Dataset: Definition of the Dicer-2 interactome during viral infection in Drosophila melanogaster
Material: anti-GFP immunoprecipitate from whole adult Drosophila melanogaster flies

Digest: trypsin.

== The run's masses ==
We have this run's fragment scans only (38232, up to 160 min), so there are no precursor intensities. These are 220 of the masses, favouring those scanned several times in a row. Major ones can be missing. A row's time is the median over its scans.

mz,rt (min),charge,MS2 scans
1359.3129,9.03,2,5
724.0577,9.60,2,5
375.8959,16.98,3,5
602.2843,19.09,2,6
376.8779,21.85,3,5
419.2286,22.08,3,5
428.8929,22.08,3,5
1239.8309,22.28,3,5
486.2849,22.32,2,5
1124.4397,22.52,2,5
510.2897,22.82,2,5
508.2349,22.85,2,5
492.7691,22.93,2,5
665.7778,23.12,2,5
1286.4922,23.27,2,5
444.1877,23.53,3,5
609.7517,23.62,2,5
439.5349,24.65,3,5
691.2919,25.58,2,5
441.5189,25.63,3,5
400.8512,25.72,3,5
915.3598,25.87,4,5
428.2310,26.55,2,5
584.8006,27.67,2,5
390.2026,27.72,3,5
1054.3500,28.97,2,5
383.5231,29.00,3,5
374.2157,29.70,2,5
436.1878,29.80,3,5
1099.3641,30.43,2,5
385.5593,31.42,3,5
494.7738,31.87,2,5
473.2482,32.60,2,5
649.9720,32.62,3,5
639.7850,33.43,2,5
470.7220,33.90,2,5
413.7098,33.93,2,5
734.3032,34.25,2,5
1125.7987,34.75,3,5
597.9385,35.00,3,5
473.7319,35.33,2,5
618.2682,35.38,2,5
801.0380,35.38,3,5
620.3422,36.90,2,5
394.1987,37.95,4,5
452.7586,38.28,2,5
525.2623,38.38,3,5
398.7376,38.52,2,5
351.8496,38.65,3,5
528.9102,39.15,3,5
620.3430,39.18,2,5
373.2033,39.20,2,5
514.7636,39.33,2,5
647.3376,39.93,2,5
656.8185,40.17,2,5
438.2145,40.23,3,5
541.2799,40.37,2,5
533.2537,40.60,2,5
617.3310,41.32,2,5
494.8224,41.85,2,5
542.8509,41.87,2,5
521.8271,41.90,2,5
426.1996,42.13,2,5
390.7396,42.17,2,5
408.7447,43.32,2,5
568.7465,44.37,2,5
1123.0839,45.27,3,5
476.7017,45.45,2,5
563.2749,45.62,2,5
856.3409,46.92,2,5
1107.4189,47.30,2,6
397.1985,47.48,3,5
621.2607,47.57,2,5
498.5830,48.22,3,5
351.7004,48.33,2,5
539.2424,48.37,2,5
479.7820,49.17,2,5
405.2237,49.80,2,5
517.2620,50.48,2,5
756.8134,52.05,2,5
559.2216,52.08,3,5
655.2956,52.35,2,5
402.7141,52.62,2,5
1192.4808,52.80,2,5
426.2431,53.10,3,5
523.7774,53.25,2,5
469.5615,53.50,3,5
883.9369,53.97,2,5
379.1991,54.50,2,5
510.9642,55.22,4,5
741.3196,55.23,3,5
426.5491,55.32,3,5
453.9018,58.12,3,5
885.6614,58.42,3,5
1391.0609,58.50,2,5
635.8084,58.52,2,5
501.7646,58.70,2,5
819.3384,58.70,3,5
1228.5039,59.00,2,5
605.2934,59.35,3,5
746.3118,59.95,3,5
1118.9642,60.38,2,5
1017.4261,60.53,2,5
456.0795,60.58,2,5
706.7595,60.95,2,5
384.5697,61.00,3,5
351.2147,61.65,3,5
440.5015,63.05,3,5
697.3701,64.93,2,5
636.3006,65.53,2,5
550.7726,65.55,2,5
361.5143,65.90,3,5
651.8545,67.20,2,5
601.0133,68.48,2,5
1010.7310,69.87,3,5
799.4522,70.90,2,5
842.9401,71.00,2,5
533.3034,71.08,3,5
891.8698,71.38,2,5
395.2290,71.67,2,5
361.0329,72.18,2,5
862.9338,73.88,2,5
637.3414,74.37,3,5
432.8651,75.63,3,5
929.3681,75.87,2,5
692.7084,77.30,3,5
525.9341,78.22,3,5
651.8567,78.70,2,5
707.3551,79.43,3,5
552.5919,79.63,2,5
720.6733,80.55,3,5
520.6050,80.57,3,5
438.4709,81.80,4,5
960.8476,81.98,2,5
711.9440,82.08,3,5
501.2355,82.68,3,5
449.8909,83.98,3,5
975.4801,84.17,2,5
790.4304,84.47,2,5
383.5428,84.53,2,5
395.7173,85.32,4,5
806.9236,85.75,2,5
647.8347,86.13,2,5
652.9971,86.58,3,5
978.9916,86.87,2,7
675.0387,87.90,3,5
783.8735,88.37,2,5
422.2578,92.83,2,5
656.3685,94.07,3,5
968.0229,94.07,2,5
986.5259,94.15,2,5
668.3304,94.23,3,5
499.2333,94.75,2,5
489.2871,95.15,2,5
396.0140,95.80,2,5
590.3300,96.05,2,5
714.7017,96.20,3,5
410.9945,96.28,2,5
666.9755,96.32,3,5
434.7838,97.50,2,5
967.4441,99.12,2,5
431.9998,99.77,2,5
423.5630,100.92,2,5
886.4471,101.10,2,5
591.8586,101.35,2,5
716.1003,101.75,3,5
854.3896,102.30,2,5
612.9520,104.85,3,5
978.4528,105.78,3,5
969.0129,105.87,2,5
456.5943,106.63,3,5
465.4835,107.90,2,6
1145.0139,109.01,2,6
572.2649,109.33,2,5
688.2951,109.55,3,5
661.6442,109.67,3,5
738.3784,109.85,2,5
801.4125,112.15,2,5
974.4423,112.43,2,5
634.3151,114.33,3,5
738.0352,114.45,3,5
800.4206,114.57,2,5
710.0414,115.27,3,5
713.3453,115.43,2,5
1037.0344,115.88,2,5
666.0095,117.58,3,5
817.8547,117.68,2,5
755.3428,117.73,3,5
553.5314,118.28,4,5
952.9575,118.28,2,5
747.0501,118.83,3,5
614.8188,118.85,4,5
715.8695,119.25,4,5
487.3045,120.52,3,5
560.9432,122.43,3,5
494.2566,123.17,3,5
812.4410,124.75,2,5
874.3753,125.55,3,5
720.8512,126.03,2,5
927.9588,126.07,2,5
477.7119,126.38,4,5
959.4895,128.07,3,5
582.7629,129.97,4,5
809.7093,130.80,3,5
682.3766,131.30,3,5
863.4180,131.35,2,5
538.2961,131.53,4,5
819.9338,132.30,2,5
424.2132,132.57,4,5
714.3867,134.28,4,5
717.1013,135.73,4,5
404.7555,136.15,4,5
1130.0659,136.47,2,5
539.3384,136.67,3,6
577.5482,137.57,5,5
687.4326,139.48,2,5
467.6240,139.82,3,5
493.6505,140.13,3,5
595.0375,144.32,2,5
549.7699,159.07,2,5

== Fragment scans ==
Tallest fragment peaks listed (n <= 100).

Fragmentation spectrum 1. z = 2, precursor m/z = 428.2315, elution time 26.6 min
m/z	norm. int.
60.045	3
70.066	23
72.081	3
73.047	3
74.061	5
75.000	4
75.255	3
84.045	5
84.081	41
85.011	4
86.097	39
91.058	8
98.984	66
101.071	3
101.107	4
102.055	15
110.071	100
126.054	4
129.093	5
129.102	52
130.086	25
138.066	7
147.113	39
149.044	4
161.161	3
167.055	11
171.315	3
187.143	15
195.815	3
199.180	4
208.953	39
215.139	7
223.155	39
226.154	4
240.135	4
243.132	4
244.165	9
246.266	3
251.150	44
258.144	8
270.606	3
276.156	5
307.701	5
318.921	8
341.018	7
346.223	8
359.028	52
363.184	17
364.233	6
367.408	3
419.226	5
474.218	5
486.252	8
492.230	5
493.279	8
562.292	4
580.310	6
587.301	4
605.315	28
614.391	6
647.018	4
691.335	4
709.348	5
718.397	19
Proposed peptide: HLLESEK
Conf.: 99%
Source protein: Spectrin beta chain (beta-Spec, Q00963)
Peak assignments:
ion	m/z
imm(S)	60.045
imm(E-H2O)	84.045
imm(K-NH3)	84.081
imm(L/I)	86.097
imm(K)	101.107
imm(E)	102.055
imm(H)	110.071
y1-H2O	129.102
y1-NH3	130.086
y1	147.113
int. LE-CO	215.139
a2	223.155
int. LE	243.132
b2	251.150
y2-H2O	258.144
y2	276.156
b3-H2O	346.223
y3	363.184
b3	364.233
precursor-H2O^2	419.226
y4-H2O	474.218
y4	492.230
b4	493.279
b5-H2O	562.292
b5	580.310
y5-H2O	587.301
y5	605.315
b6-H2O	691.335
b6	709.348
y6	718.397

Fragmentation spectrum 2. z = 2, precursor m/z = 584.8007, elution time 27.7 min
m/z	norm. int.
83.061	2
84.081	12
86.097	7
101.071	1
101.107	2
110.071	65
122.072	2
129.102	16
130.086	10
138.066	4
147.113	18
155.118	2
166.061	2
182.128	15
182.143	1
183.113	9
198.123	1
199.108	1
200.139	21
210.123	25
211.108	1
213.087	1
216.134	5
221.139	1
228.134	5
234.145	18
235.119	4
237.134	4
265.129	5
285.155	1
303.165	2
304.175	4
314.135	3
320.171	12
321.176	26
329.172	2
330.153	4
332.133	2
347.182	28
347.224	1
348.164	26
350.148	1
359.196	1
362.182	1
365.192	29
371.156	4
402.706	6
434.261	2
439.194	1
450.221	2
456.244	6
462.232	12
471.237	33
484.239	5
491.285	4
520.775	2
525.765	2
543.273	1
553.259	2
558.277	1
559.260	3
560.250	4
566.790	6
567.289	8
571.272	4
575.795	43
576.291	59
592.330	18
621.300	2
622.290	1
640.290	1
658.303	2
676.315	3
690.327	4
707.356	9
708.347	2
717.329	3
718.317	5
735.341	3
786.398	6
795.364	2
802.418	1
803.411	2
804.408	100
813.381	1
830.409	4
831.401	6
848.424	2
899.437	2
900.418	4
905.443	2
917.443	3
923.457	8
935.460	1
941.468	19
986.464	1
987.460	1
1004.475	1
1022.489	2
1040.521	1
Proposed peptide: QVHPDTGISSK
Conf.: 99%
Source protein: Histone H2B (His2B, P02283)
Peak assignments:
ion	m/z
imm(K-NH3)	84.081
imm(L/I)	86.097
a1	101.071
imm(K)	101.107
imm(H)	110.071
y1-H2O	129.102
y1-NH3	130.086
y1	147.113
a2	200.139
b2-H2O	210.123
b2-NH3	211.108
int. PD	213.087
y2-H2O	216.134
b2	228.134
y2	234.145
int. HP	235.119
int. VH	237.134
y3-H2O	303.165
int. PDT	314.135
y3	321.176
b3-H2O	347.182
b3-NH3	348.164
int. HPD	350.148
b3	365.192
int. PDTG	371.156
y8^2	402.706
y4	434.261
y9-H2O^2	462.232
y9^2	471.237
int. PDTGI	484.239
y5	491.285
y10^2	520.775
b5-H2O	559.260
b5-NH3	560.250
int. PDTGIS	571.272
precursor-H2O^2	575.795
precursor-NH3^2	576.291
y6	592.330
y7-NH3	690.327
y7	707.356
b7-H2O	717.329
b7-NH3	718.317
b7	735.341
y8-H2O	786.398
y8	804.408
b8-H2O	830.409
b8-NH3	831.401
b8	848.424
b9-H2O	917.443
y9-H2O	923.457
b9	935.460
y9	941.468
b10-H2O	1004.475
b10	1022.489

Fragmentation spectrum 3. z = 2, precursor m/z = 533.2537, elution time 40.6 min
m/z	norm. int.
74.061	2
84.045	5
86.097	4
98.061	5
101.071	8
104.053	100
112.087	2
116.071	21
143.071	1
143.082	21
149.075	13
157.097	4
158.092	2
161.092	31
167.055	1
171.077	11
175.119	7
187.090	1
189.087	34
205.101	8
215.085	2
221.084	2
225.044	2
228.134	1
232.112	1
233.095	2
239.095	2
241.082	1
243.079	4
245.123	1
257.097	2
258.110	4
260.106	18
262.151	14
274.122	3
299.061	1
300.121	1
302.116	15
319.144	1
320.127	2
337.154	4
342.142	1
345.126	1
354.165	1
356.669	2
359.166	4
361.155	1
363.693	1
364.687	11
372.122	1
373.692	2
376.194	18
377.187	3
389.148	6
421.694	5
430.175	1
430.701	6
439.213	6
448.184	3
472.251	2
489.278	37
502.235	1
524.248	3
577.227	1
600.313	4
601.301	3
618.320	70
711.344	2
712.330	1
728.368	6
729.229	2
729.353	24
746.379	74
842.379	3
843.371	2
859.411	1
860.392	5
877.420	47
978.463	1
Proposed peptide: STMQELNSR
Conf.: 99%
Source protein: Keratin, type I cytoskeletal 9 (KRT9, P35527, Homo sapiens) (or a close relative), a common contaminant
Peak assignments:
ion	m/z
imm(T)	74.061
imm(E-H2O)	84.045
imm(L/I)	86.097
imm(Q)	101.071
imm(M)	104.053
imm(R-NH3)	112.087
y1-NH3	158.092
a2	161.092
b2-H2O	171.077
y1	175.119
b2	189.087
int. TM-CO	205.101
int. TM-H2O	215.085
int. LN	228.134
int. MQ-CO	232.112
int. TM	233.095
y2-NH3	245.123
int. QE	258.110
int. MQ	260.106
y2	262.151
b3-H2O	302.116
b3	320.127
y3-NH3	359.166
int. TMQ	361.155
y6-H2O^2	364.687
y6^2	373.692
y3	376.194
int. MQE	389.148
b4-H2O	430.175
y7-NH3^2	430.701
y7^2	439.213
b4	448.184
y4-NH3	472.251
y4	489.278
int. MQEL	502.235
precursor-H2O^2	524.248
b5	577.227
y5-H2O	600.313
y5	618.320
y6-H2O	728.368
y6-NH3	729.353
y6	746.379
y7-H2O	859.411
y7-NH3	860.392
y7	877.420
y8	978.463

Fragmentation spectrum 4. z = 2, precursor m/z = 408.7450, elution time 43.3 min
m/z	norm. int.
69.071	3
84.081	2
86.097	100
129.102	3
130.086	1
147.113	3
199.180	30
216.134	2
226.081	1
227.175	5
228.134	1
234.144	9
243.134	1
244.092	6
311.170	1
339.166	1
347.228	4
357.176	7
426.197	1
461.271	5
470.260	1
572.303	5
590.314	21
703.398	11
Proposed peptide: IIENLSK
Conf.: 99%
Source protein: Karyopherin alpha 3 (Kap-alpha3, O76522)
Peak assignments:
ion	m/z
imm(K-NH3)	84.081
imm(L/I)	86.097
y1-H2O	129.102
y1-NH3	130.086
y1	147.113
a2	199.180
y2-H2O	216.134
int. EN-H2O	226.081
b2	227.175
int. NL	228.134
y2	234.144
int. IE	243.134
int. EN	244.092
int. IEN-H2O	339.166
y3	347.228
int. IEN	357.176
y4	461.271
b4	470.260
y5-H2O	572.303
y5	590.314
y6	703.398

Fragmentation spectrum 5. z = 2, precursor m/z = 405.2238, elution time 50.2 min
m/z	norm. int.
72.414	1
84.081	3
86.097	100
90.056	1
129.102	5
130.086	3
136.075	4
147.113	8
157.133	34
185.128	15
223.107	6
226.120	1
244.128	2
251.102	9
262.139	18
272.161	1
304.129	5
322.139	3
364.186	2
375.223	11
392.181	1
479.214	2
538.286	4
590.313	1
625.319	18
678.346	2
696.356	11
Proposed peptide: LASYLDK
Conf.: 99%
Source protein: Keratin, type I cytoskeletal 10 (KRT10, P13645, Homo sapiens) (or a close relative), a common contaminant
Peak assignments:
ion	m/z
imm(K-NH3)	84.081
imm(L/I)	86.097
y1-H2O	129.102
y1-NH3	130.086
imm(Y)	136.075
y1	147.113
a2	157.133
b2	185.128
int. SY-CO	223.107
y2-H2O	244.128
int. SY	251.102
y2	262.139
b3	272.161
int. ASY-H2O	304.129
int. ASY	322.139
int. SYL	364.186
y3	375.223
int. YLD	392.181
int. SYLD	479.214
y4	538.286
y5	625.319
y6-H2O	678.346
y6	696.356

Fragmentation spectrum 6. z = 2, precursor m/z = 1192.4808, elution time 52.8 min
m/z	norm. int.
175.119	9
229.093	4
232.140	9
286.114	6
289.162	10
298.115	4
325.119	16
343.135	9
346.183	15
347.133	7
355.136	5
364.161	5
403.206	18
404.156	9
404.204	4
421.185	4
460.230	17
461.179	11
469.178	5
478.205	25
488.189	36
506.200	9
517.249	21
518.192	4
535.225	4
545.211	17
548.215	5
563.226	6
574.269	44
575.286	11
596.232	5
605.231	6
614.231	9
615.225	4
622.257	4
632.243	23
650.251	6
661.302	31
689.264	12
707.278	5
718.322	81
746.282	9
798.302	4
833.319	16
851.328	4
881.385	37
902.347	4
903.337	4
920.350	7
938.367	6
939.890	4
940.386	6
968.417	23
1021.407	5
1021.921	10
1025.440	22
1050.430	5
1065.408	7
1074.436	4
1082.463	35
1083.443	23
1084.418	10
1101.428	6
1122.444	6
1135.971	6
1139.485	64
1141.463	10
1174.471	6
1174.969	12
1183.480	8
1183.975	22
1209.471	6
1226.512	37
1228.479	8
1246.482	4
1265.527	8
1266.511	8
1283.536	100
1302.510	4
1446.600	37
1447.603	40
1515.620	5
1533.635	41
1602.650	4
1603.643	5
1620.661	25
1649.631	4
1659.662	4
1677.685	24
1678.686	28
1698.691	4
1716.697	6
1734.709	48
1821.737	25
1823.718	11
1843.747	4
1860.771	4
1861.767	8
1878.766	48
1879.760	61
Proposed peptide: GGGGGGYGSGGSSYGSGGGSYGSGGGGGGGR
Conf.: 99%
Source protein: Keratin, type II cytoskeletal 1 (KRT1, P04264, Homo sapiens) (or a close relative), a common contaminant
Peak assignments:
ion	m/z
y1	175.119
b4	229.093
y2	232.140
b5	286.114
y3	289.162
b6	343.135
y4	346.183
y5	403.206
y6	460.230
a7	478.205
b7-H2O	488.189
b7	506.200
y7	517.249
a8	535.225
b8-H2O	545.211
b8	563.226
y8	574.269
a9	622.257
b9-H2O	632.243
b9	650.251
y9	661.302
b10-H2O	689.264
b10	707.278
y10	718.322
b11-H2O	746.282
b12-H2O	833.319
b12	851.328
y11	881.385
b13-H2O	920.350
b13	938.367
y24^2	939.890
y24^2 M+1	940.386
y12	968.417
y25^2	1021.407
y13	1025.440
y14	1082.463
b14	1101.428
y15-NH3	1122.444
y15	1139.485
precursor-H2O^2	1183.480
precursor-NH3^2	1183.975
y16	1226.512
y17-H2O	1265.527
y17-NH3	1266.511
y17	1283.536
b17	1302.510
y18	1446.600
y18 M+1	1447.603
y19-H2O	1515.620
y19	1533.635
y20-H2O	1602.650
y20-NH3	1603.643
y20	1620.661
y21-H2O	1659.662
y21	1677.685
y21 M+1	1678.686
y22-H2O	1716.697
y22	1734.709
y23	1821.737
y24-H2O	1860.771
y24-H2O M+1	1861.767
y24	1878.766
y24 M+1	1879.760

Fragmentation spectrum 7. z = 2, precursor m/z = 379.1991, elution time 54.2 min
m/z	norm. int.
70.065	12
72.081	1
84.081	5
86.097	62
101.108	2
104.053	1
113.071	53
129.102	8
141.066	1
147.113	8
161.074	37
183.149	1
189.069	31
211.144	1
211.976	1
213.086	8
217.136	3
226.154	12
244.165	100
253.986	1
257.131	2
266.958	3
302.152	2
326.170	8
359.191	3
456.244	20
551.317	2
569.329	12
Proposed peptide: GMLPDPK
Conf.: 99%
Source protein: ADP,ATP carrier protein (sesB, Q26365)
Peak assignments:
ion	m/z
imm(P)	70.065
imm(K-NH3)	84.081
imm(L/I)	86.097
imm(K)	101.108
imm(M)	104.053
y1-H2O	129.102
y1	147.113
a2	161.074
int. LP-CO	183.149
b2	189.069
int. LP	211.144
int. PD	213.086
y2-H2O	226.154
y2	244.165
b3	302.152
int. LPD	326.170
y3	359.191
y4	456.244
y5-H2O	551.317
y5	569.329

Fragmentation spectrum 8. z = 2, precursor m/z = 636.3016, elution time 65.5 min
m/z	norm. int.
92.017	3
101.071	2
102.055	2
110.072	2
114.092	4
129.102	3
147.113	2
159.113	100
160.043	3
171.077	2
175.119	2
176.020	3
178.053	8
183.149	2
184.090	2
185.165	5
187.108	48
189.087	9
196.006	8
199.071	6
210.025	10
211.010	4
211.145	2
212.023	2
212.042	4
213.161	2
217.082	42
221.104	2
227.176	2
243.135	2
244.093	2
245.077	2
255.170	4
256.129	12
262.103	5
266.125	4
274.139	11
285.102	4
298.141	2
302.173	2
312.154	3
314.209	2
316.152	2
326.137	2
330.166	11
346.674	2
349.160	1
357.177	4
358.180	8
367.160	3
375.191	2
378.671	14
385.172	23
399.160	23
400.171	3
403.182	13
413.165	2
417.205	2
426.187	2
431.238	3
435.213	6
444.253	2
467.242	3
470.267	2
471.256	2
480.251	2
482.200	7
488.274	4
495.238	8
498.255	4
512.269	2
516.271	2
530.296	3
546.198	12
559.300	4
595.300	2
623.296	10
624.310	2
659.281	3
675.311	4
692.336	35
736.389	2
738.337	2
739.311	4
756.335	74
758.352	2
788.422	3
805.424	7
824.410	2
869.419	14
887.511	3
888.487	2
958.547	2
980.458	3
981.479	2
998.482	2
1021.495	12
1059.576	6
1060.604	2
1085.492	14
Proposed peptide: SVSELPIM[Oxidation]HQD
Conf.: 98%
Peak assignments:
ion	m/z
imm(Q)	101.071
imm(E)	102.055
imm(H)	110.072
a2	159.113
int. LP-CO	183.149
b2	187.108
int. SE-CO	189.087
int. SE-H2O	199.071
int. LP	211.145
int. SE	217.082
int. EL	243.135
y2-H2O	244.093
y2-NH3	245.077
b3-H2O	256.129
y2	262.103
int. HQ	266.125
b3	274.139
int. M[Oxidation]H	285.102
int. VSE-H2O	298.141
int. SEL-H2O	312.154
int. VSE	316.152
int. SEL	330.166
y6-CH4SO^2	346.674
int. PIM[Oxidation]	358.180
y6^2	378.671
b4-H2O	385.172
y3	399.160
b4	403.182
y7^2	435.213
y4-CH4SO	482.200
a5	488.274
int. PIM[Oxidation]H	495.238
b5-H2O	498.255
b5	516.271
y4	546.198
int. PIM[Oxidation]HQ	623.296
y5	659.281
y6-CH4SO	692.336
y6-NH3	739.311
y6	756.335
y7-CH4SO	805.424
y7	869.419
y8-H2O	980.458
y9-CH4SO	1021.495
y9	1085.492

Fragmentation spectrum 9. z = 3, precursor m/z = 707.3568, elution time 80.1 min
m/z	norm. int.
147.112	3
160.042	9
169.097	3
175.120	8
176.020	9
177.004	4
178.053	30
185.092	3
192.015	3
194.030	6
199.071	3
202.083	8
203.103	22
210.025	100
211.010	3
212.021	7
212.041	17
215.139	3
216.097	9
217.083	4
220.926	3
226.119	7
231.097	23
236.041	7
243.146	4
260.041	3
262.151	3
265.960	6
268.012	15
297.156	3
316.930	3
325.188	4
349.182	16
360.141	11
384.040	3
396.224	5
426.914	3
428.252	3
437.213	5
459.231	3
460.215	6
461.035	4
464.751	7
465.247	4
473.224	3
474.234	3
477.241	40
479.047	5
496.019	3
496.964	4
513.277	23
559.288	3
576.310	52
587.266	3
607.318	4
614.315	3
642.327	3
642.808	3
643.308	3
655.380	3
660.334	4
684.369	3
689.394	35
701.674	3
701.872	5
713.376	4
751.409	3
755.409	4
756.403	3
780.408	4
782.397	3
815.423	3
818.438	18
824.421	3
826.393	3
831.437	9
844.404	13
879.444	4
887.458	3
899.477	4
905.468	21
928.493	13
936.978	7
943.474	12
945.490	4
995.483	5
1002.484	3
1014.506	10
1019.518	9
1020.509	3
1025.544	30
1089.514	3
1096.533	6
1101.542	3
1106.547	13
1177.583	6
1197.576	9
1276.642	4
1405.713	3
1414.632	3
Proposed peptide: TEELNKEVASNSELVQSSR
Conf.: 99%
Source protein: Keratin, type I cytoskeletal 16 (KRT16, P08779, Homo sapiens) (or a close relative), a common contaminant
Peak assignments:
ion	m/z
y1	175.120
int. SE-H2O	199.071
int. SN	202.083
a2	203.103
int. QS	216.097
int. SE	217.083
b2	231.097
int. NK	243.146
y2	262.151
y3	349.182
b3	360.141
int. KEVA	428.252
y4-H2O	459.231
y4-NH3	460.215
b4	473.224
y4	477.241
y5-NH3	559.288
y5	576.310
b5	587.266
b12-H2O^2	642.808
b12-H2O^2 M+1	643.308
y6	689.394
precursor-NH3^3	701.674
y15-H2O^2	815.423
y7	818.438
y15^2	824.421
b7-H2O	826.393
b7	844.404
y8-H2O	887.458
y8	905.468
y17-NH3^2	936.978
b8	943.474
y17^2	945.490
y9-NH3	1002.484
b9	1014.506
y9	1019.518
y10-NH3	1089.514
b10	1101.542
y10	1106.547
y11	1177.583
b11-H2O	1197.576
y12	1276.642
b13-NH3	1414.632

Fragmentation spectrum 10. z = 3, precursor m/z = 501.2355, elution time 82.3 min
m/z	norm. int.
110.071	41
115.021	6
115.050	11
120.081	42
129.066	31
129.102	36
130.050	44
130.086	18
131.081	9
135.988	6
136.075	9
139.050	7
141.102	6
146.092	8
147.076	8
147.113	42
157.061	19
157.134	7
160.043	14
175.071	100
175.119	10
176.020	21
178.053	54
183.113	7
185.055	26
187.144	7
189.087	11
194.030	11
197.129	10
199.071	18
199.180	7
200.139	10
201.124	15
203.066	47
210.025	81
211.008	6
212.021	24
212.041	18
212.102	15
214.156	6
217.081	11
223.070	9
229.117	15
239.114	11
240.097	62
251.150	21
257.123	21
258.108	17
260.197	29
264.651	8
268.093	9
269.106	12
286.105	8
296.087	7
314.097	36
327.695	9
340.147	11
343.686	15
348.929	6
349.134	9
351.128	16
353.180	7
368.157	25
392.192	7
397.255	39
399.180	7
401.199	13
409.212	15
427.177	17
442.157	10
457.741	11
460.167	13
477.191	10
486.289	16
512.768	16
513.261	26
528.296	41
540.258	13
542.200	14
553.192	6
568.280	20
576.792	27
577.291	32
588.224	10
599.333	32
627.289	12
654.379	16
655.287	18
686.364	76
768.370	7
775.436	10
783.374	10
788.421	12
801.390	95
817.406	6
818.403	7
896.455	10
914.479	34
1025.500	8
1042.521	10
Proposed peptide: DSEQQLDSAMHLK
Conf.: 99%
Source protein: Accessory gland-specific peptide 26Aa (Acp26Aa, P10333)
Peak assignments:
ion	m/z
imm(H)	110.071
y1-H2O	129.102
y1-NH3	130.086
y1	147.113
a2	175.071
b2-H2O	185.055
int. SE-CO	189.087
int. SE-H2O	199.071
int. LD-CO	201.124
b2	203.066
int. SE	217.081
int. LD	229.117
int. EQ-H2O	240.097
int. HL	251.150
int. QQ	257.123
int. EQ	258.108
y2	260.197
y4^2	264.651
int. MH	269.106
b3-H2O	314.097
y6^2	343.686
y7-H2O^2	392.192
y3	397.255
y7^2	401.199
int. SAMH	427.177
b4-H2O	442.157
y8^2	457.741
b4	460.167
y9-H2O^2	512.768
y9-NH3^2	513.261
y4	528.296
y10-H2O^2	576.792
y10-NH3^2	577.291
b5	588.224
y5	599.333
y6	686.364
y7-H2O	783.374
y7	801.390
y8	914.479
y9-NH3	1025.500

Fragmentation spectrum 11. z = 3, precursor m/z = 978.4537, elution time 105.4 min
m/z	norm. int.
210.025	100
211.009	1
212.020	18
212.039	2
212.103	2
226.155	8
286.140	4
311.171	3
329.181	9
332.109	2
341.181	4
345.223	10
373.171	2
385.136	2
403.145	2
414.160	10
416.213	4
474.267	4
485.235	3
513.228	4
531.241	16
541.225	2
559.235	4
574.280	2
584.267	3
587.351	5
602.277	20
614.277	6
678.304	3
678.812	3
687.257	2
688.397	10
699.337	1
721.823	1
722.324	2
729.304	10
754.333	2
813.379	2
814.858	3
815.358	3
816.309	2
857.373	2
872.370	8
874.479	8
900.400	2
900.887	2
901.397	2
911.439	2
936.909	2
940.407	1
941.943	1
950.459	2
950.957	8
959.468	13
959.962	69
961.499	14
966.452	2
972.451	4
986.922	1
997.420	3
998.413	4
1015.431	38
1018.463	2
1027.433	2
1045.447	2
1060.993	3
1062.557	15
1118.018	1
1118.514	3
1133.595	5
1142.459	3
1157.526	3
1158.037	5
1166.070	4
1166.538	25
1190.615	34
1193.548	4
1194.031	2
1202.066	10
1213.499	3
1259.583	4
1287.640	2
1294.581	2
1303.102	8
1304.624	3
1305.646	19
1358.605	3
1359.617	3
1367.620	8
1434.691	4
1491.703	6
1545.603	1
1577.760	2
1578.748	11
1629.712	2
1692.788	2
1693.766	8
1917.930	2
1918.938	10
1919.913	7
Proposed peptide: AKESDAPNSDPKDSGEN[Deamidated]GATSWTLEGLR
Conf.: 99%
Source protein: RNA polymerase II transcriptional coactivator (Ssb-c31a, Q9VLR5)
Peak assignments:
ion	m/z
int. PN	212.103
int. PK	226.155
b3-H2O	311.171
b3	329.181
int. ESD	332.109
int. DPK	341.181
y3	345.223
int. ESDA	403.145
int. PNSD	414.160
b4	416.213
y4	474.267
int. PKDSG	485.235
b5-H2O	513.228
b5	531.241
a6	574.280
b6-H2O	584.267
y5	587.351
b6	602.277
int. PKDSGE	614.277
b13^2	678.304
y6	688.397
b7	699.337
b14^2	721.823
b14^2 M+1	722.324
b8	813.379
b16^2	814.858
b16^2 M+1	815.358
b17^2	872.370
y7	874.479
b9	900.400
b18^2	900.887
y17^2	911.439
y18-H2O^2	950.957
y18^2	959.962
y8	961.499
precursor-H2O^3	972.451
b20^2	986.922
b10-H2O	997.420
b10-NH3	998.413
b10	1015.431
y20^2	1060.993
y9	1062.557
y21^2	1118.018
y21^2 M+1	1118.514
y10	1133.595
y22-H2O^2	1157.526
y22-NH3^2	1158.037
y22^2	1166.538
y11	1190.615
y23-NH3^2	1193.548
y23^2	1202.066
y24^2	1259.583
y12-H2O	1287.640
y25-NH3^2	1294.581
y25^2	1303.102
y12	1305.646
y26-H2O^2	1358.605
y26^2	1367.620
y13	1434.691
y14	1491.703
y15	1578.748
y16	1693.766
y18	1918.938

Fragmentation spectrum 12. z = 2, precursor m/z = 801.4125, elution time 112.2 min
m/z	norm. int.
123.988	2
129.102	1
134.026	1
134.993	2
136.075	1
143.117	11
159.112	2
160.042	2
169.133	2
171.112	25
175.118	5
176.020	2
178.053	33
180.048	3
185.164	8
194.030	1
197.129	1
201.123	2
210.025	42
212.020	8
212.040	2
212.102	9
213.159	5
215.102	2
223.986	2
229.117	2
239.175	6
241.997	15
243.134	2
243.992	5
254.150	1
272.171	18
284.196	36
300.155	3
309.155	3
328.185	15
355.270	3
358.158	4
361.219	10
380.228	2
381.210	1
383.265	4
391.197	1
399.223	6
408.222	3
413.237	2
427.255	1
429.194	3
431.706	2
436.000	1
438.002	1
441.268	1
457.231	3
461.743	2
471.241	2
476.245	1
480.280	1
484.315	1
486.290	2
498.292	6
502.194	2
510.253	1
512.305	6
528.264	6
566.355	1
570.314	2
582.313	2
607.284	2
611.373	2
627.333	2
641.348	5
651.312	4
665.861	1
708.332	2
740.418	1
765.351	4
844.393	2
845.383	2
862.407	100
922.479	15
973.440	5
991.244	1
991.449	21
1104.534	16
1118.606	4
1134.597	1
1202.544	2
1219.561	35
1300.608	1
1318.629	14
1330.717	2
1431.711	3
Proposed peptide: AVLVDLEPGTMDSVR
Conf.: 99%
Source protein: Tubulin beta-1 chain (betaTub56D, Q24560)
Peak assignments:
ion	m/z
a2	143.117
b2	171.112
y1	175.118
int. VL-CO	185.164
int. DL-CO	201.123
int. VL	213.159
int. VD	215.102
int. DL	229.117
int. LE	243.134
b3	284.196
int. LVD	328.185
a4	355.270
int. DLE	358.158
y3	361.219
b4	383.265
int. VLVD	427.255
y8^2	431.706
int. LVDL	441.268
int. VDLE	457.231
y4	476.245
b5-H2O	480.280
b5	498.292
int. PGTMD	502.194
y5	607.284
b6	611.373
y6	708.332
b7	740.418
y7	765.351
y8-H2O	844.393
y8-NH3	845.383
y8	862.407
y9-H2O	973.440
y9	991.449
y10	1104.534
y11	1219.561
y12-H2O	1300.608
y12	1318.629
y13	1431.711

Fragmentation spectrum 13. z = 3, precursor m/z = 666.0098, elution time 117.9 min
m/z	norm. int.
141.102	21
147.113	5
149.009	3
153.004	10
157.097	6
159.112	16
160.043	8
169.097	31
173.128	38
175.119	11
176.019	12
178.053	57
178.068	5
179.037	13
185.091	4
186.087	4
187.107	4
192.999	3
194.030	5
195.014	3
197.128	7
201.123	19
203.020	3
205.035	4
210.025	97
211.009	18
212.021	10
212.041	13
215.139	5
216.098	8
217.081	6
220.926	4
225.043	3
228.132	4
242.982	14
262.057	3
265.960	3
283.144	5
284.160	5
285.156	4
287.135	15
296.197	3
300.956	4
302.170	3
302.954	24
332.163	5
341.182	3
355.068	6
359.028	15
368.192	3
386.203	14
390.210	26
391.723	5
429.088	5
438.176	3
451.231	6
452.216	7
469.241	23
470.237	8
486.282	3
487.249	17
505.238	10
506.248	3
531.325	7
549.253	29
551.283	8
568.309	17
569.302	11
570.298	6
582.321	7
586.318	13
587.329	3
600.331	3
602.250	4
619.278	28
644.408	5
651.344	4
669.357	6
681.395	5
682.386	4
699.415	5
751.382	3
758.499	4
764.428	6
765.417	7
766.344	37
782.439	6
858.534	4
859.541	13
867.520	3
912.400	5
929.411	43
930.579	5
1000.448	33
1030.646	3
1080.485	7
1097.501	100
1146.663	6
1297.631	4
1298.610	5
Proposed peptide: TVTNAVITVPAYFNDSQR
Conf.: 99%
Source protein: Heat shock 70 kDa protein cognate 4 (Hsc70-4, P11147)
Peak assignments:
ion	m/z
int. PA-CO	141.102
int. PA	169.097
a2	173.128
y1	175.119
int. NA	186.087
int. VP	197.128
b2	201.123
int. IT	215.139
int. TN	216.098
b3-H2O	284.160
int. NAV	285.156
int. TNA	287.135
b3	302.170
int. PAY	332.163
int. VTNA	386.203
y3	390.210
b5-H2O	469.241
b5	487.249
y4	505.238
y9^2	549.253
b6-H2O	568.309
b6-NH3	569.302
b6	586.318
y5-NH3	602.250
y5	619.278
b7-H2O	681.395
b7-NH3	682.386
y6	766.344
b8-H2O	782.439
y7	929.411
y8	1000.448
y9-NH3	1080.485
y9	1097.501
y11	1297.631

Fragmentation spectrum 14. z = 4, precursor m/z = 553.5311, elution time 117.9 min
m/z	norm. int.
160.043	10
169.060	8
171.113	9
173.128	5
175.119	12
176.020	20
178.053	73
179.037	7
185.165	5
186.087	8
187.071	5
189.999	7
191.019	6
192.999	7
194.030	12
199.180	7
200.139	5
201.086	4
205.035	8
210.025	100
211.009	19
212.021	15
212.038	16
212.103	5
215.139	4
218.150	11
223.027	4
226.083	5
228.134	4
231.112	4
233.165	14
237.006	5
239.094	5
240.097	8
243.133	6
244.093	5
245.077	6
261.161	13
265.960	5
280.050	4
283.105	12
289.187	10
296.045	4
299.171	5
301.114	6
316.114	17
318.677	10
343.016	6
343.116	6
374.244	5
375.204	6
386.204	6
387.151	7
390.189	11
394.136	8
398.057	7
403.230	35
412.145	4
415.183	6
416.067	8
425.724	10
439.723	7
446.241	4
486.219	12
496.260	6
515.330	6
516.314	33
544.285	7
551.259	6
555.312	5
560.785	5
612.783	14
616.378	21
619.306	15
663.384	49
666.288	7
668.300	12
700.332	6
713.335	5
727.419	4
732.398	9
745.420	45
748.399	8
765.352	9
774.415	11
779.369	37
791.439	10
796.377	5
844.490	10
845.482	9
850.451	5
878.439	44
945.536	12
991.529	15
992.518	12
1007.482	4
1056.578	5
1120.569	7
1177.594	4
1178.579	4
Proposed peptide: LGEHNIDVLEGNEQFINAAK
Conf.: 99%
Source protein: Trypsin (P00761, Sus scrofa), a common contaminant
Peak assignments:
ion	m/z
b2	171.113
y2-H2O	200.139
y2	218.150
int. EGN-H2O	283.105
y3	289.187
int. INA	299.171
int. EGN	301.114
int. FIN	375.204
y4-NH3	386.204
b7^2	390.189
y4	403.230
b8^2	439.723
int. FINA	446.241
b9^2	496.260
y5	516.314
b5	551.259
b10^2	560.785
y6	663.384
y7-NH3	774.415
b7	779.369
y7	791.439
b8	878.439
b9	991.529
b10	1120.569
b11	1177.594

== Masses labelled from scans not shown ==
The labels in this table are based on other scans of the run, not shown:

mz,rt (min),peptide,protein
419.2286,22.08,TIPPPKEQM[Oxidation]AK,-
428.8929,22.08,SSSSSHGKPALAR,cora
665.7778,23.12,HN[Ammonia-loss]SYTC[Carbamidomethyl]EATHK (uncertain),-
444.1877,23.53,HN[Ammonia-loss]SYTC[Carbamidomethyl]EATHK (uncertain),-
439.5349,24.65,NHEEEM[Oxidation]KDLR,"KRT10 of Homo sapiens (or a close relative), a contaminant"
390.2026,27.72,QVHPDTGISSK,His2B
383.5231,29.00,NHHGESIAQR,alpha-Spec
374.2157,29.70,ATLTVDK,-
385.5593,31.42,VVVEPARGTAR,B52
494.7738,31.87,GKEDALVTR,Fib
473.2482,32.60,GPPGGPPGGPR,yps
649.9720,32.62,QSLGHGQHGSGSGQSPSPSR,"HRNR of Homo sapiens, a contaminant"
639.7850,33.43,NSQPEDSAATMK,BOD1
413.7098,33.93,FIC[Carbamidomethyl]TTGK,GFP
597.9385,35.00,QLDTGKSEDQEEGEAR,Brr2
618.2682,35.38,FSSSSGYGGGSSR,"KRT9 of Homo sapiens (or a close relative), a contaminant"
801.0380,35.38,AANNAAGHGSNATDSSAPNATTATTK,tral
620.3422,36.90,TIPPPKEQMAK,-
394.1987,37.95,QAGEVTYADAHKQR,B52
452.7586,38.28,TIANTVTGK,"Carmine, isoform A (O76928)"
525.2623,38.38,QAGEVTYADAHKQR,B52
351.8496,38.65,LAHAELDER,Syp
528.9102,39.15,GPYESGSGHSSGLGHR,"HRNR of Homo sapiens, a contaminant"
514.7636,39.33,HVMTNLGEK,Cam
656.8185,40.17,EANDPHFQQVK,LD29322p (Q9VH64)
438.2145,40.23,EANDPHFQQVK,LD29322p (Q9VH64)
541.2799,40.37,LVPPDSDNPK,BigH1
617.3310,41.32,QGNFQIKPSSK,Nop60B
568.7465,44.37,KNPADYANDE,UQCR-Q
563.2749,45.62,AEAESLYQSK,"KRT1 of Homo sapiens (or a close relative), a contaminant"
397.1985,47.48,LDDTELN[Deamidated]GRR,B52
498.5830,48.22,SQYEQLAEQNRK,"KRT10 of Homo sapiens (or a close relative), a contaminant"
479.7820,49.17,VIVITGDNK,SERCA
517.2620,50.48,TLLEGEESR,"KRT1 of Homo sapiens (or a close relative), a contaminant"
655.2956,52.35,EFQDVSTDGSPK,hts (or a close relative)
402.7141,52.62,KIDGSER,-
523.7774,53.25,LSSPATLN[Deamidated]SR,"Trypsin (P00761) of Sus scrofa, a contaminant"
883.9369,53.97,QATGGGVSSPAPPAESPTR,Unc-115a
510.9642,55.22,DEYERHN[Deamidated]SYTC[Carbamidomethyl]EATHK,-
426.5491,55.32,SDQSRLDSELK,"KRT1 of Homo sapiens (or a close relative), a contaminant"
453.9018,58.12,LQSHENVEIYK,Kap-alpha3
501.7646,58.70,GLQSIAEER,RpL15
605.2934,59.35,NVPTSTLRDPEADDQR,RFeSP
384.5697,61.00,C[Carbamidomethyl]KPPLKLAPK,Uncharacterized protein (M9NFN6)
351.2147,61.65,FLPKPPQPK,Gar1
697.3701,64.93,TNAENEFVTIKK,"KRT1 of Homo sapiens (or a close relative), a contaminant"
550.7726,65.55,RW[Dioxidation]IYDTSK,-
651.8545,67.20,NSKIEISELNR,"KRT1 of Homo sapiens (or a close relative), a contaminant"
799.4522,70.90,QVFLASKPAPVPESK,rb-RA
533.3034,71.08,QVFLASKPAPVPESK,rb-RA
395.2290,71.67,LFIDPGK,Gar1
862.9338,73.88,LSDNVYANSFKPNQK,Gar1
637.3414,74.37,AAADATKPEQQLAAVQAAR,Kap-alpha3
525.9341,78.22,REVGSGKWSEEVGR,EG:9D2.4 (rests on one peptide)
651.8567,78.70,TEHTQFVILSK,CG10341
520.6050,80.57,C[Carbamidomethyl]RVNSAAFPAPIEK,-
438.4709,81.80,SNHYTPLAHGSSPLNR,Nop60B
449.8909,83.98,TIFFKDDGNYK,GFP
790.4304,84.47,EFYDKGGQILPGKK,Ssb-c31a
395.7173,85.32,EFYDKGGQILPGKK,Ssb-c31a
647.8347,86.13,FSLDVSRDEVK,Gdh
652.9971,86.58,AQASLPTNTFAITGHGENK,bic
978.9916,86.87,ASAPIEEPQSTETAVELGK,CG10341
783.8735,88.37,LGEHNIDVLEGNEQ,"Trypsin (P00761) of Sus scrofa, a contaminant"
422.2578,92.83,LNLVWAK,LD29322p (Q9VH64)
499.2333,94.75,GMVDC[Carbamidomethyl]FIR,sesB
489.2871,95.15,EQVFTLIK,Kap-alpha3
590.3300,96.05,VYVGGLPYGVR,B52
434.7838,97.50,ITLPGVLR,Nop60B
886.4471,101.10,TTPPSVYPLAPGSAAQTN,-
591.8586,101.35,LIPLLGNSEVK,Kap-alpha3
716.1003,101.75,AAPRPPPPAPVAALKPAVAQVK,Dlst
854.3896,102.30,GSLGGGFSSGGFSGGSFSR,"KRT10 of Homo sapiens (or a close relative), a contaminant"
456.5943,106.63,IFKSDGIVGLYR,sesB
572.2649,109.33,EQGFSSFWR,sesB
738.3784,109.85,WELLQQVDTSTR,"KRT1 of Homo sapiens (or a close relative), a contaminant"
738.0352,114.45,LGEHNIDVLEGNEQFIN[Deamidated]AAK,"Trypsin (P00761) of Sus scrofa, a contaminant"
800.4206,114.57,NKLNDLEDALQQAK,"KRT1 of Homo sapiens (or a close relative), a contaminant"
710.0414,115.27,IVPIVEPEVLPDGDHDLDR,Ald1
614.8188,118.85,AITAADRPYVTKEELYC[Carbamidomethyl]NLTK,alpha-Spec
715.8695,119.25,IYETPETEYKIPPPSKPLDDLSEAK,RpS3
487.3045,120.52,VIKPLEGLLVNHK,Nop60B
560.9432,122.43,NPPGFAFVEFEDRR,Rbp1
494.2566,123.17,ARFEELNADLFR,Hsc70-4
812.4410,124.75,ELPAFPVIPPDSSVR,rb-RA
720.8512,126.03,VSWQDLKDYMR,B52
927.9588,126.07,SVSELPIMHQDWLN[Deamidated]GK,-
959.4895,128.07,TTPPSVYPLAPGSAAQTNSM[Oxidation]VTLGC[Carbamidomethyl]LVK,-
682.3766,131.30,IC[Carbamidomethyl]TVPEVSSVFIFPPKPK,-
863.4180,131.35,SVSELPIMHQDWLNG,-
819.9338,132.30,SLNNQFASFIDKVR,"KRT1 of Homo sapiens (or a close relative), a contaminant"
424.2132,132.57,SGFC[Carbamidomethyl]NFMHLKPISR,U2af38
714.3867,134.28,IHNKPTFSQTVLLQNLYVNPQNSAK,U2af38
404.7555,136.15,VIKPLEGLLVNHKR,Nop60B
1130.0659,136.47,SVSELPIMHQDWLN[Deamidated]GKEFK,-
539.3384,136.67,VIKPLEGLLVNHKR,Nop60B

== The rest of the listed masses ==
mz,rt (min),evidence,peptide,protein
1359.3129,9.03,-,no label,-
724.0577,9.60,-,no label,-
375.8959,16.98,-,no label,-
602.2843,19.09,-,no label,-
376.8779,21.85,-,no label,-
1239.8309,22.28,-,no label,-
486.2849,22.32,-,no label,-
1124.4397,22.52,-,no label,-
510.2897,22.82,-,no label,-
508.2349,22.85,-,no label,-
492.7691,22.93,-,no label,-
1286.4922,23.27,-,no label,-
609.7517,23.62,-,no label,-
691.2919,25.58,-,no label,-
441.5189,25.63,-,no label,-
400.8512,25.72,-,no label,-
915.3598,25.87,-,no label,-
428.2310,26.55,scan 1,HLLESEK,beta-Spec
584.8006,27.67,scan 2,QVHPDTGISSK,His2B
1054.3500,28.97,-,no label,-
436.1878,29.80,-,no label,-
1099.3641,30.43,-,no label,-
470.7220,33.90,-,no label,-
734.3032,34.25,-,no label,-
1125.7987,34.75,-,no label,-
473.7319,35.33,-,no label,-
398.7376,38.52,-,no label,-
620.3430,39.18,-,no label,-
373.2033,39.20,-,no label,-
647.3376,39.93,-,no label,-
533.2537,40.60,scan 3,STMQELNSR,"KRT9 of Homo sapiens (or a close relative), a contaminant"
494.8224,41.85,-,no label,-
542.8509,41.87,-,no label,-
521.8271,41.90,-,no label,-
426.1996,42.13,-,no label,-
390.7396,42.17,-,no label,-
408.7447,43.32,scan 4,IIENLSK,Kap-alpha3
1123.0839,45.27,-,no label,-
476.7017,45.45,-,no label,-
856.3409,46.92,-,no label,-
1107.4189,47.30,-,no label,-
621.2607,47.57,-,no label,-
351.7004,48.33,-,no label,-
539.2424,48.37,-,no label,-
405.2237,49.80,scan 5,LASYLDK,"KRT10 of Homo sapiens (or a close relative), a contaminant"
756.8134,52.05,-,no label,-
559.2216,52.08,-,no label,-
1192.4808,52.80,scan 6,GGGGGGYGSGGSSYGSGGGSYGSGGGGGGGR,"KRT1 of Homo sapiens (or a close relative), a contaminant"
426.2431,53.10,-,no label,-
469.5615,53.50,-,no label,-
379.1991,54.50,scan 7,GMLPDPK,sesB
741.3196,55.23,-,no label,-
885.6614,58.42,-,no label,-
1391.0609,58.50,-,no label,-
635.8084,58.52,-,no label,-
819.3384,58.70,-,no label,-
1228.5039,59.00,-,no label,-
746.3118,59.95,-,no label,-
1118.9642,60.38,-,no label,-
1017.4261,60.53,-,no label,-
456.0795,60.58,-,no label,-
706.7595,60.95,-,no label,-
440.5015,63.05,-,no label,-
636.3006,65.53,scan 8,SVSELPIM[Oxidation]HQD,-
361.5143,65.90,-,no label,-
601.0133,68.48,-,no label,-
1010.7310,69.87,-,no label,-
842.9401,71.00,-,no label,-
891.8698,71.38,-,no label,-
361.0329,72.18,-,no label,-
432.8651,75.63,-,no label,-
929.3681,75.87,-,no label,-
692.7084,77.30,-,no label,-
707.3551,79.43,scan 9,TEELNKEVASNSELVQSSR,"KRT16 of Homo sapiens (or a close relative), a contaminant"
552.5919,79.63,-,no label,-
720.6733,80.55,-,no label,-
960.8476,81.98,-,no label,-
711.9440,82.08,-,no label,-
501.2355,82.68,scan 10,DSEQQLDSAMHLK,Acp26Aa
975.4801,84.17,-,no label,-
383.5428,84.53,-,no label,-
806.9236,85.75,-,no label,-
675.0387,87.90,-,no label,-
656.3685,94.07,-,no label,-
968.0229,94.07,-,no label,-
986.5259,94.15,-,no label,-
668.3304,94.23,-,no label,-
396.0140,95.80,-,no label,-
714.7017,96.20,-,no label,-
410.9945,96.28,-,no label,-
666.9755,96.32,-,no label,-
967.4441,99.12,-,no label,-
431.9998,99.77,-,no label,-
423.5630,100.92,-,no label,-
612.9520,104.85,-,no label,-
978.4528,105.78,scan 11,AKESDAPNSDPKDSGEN[Deamidated]GATSWTLEGLR,Ssb-c31a
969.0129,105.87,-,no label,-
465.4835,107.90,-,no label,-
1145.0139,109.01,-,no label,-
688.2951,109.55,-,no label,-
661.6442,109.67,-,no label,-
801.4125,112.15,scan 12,AVLVDLEPGTMDSVR,betaTub56D
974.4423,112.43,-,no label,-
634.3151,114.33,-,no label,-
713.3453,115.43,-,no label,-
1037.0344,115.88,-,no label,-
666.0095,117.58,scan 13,TVTNAVITVPAYFNDSQR,Hsc70-4
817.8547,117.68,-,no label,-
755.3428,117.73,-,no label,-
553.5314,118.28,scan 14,LGEHNIDVLEGNEQFINAAK,"Trypsin (P00761) of Sus scrofa, a contaminant"
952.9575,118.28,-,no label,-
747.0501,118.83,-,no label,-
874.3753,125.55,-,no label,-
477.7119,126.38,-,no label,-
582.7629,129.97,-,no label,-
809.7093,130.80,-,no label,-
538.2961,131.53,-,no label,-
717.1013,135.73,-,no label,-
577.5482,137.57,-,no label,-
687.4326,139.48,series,"probably an ethoxylated polymer, in a series 44.026 Da apart in neutral mass",-
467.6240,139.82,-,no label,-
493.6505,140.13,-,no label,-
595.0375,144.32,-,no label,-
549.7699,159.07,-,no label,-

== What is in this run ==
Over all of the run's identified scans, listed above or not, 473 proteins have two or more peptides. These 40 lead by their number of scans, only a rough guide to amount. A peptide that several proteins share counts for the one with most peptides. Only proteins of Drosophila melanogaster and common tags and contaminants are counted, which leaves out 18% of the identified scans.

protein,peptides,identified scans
"Green fluorescent protein (GFP, P42212, Aequorea victoria)",18,296
"H/ACA ribonucleoprotein complex subunit 4 (Nop60B, O44081)",38,276
"Serine-arginine protein 55 (B52, P26686)",21,212
"Spectrin alpha chain (alpha-Spec, P13395)",84,208
"Keratin, type II cytoskeletal 1 (KRT1, P04264, Homo sapiens), a common contaminant",35,200
"Spectrin beta chain (beta-Spec, Q00963)",63,162
"AP-3 complex subunit beta (rb-RA, A0A0C5K8A6)",33,157
"Trypsin (P00761, Sus scrofa), a common contaminant",23,151
"RNA polymerase II transcriptional coactivator (Ssb-c31a, Q9VLR5)",14,146
"Karyopherin alpha 3 (Kap-alpha3, O76522)",20,136
"ADP,ATP carrier protein (sesB, Q26365)",26,121
"Keratin, type I cytoskeletal 10 (KRT10, P13645, Homo sapiens), a common contaminant",26,117
"Actin-5C (Act5C, P10987) (or a close relative)",16,116
"Myosin heavy chain, muscle (Mhc, P05661)",49,94
"LD47970p (anon-WO0172774.58, Q9VTZ7)",15,84
"AP-3 complex subunit delta (g, P54362)",20,83
"Keratin, type II cytoskeletal 6A (KRT6A, P02538, Homo sapiens), a common contaminant",26,81
"Carmine, isoform A (cm, O76928)",19,76
"Protein 4.1 homolog (cora, Q9V8R9)",34,75
"Heat shock 70 kDa protein cognate 4 (Hsc70-4, P11147)",27,74
"Keratin, type I cytoskeletal 9 (KRT9, P35527, Homo sapiens), a common contaminant",18,73
"LD29322p (Dmel\CG8507, Q9VH64)",17,71
"H/ACA ribonucleoprotein complex subunit 1 (Gar1, Q7KVQ0)",10,67
"Keratin, type I cytoskeletal 16 (KRT16, P08779, Homo sapiens), a common contaminant",23,63
"ATP synthase subunit alpha, mitochondrial (blw, P35381)",20,59
"Glutamate dehydrogenase, mitochondrial (Gdh, P54385)",19,57
"High mobility group protein Z (HmgZ, Q06943)",7,56
"Calcium-transporting ATPase sarcoplasmic/endoplasmic reticulum type (SERCA, P22700)",18,55
"Uncharacterized protein, isoform C (CG31367, A0A0B4KFB8)",23,54
"LD30439p (Dmel\CG12608, Q9VXW3)",10,49
"RalA-binding protein 1 (Rlip, Q9VDG2)",15,47
"Probable isocitrate dehydrogenase [NAD] subunit alpha, mitochondrial (Idh3a, Q9VWH4)",17,44
"ATP synthase subunit beta, mitochondrial (ATPsynbeta, Q05825)",14,44
"Vitellogenin-2 (Yp2, P02844)",11,43
"dihydrolipoyllysine-residue acetyltransferase (Dlat, Q9VM14)",18,42
"Adaptor protein complex AP-3 small chain sigma3 (or, Q9W1E8)",9,42
"ATP-dependent RNA helicase me31b (me31B, P23128)",12,41
"Keratin, type II cytoskeletal 2 epidermal (KRT2, P35908, Homo sapiens), a common contaminant",14,38
"LD24714p (Prp40, Q9VQK5)",11,37
"Sarcoplasmic calcium-binding protein, isoform C (CBP, M9PHB8)",7,36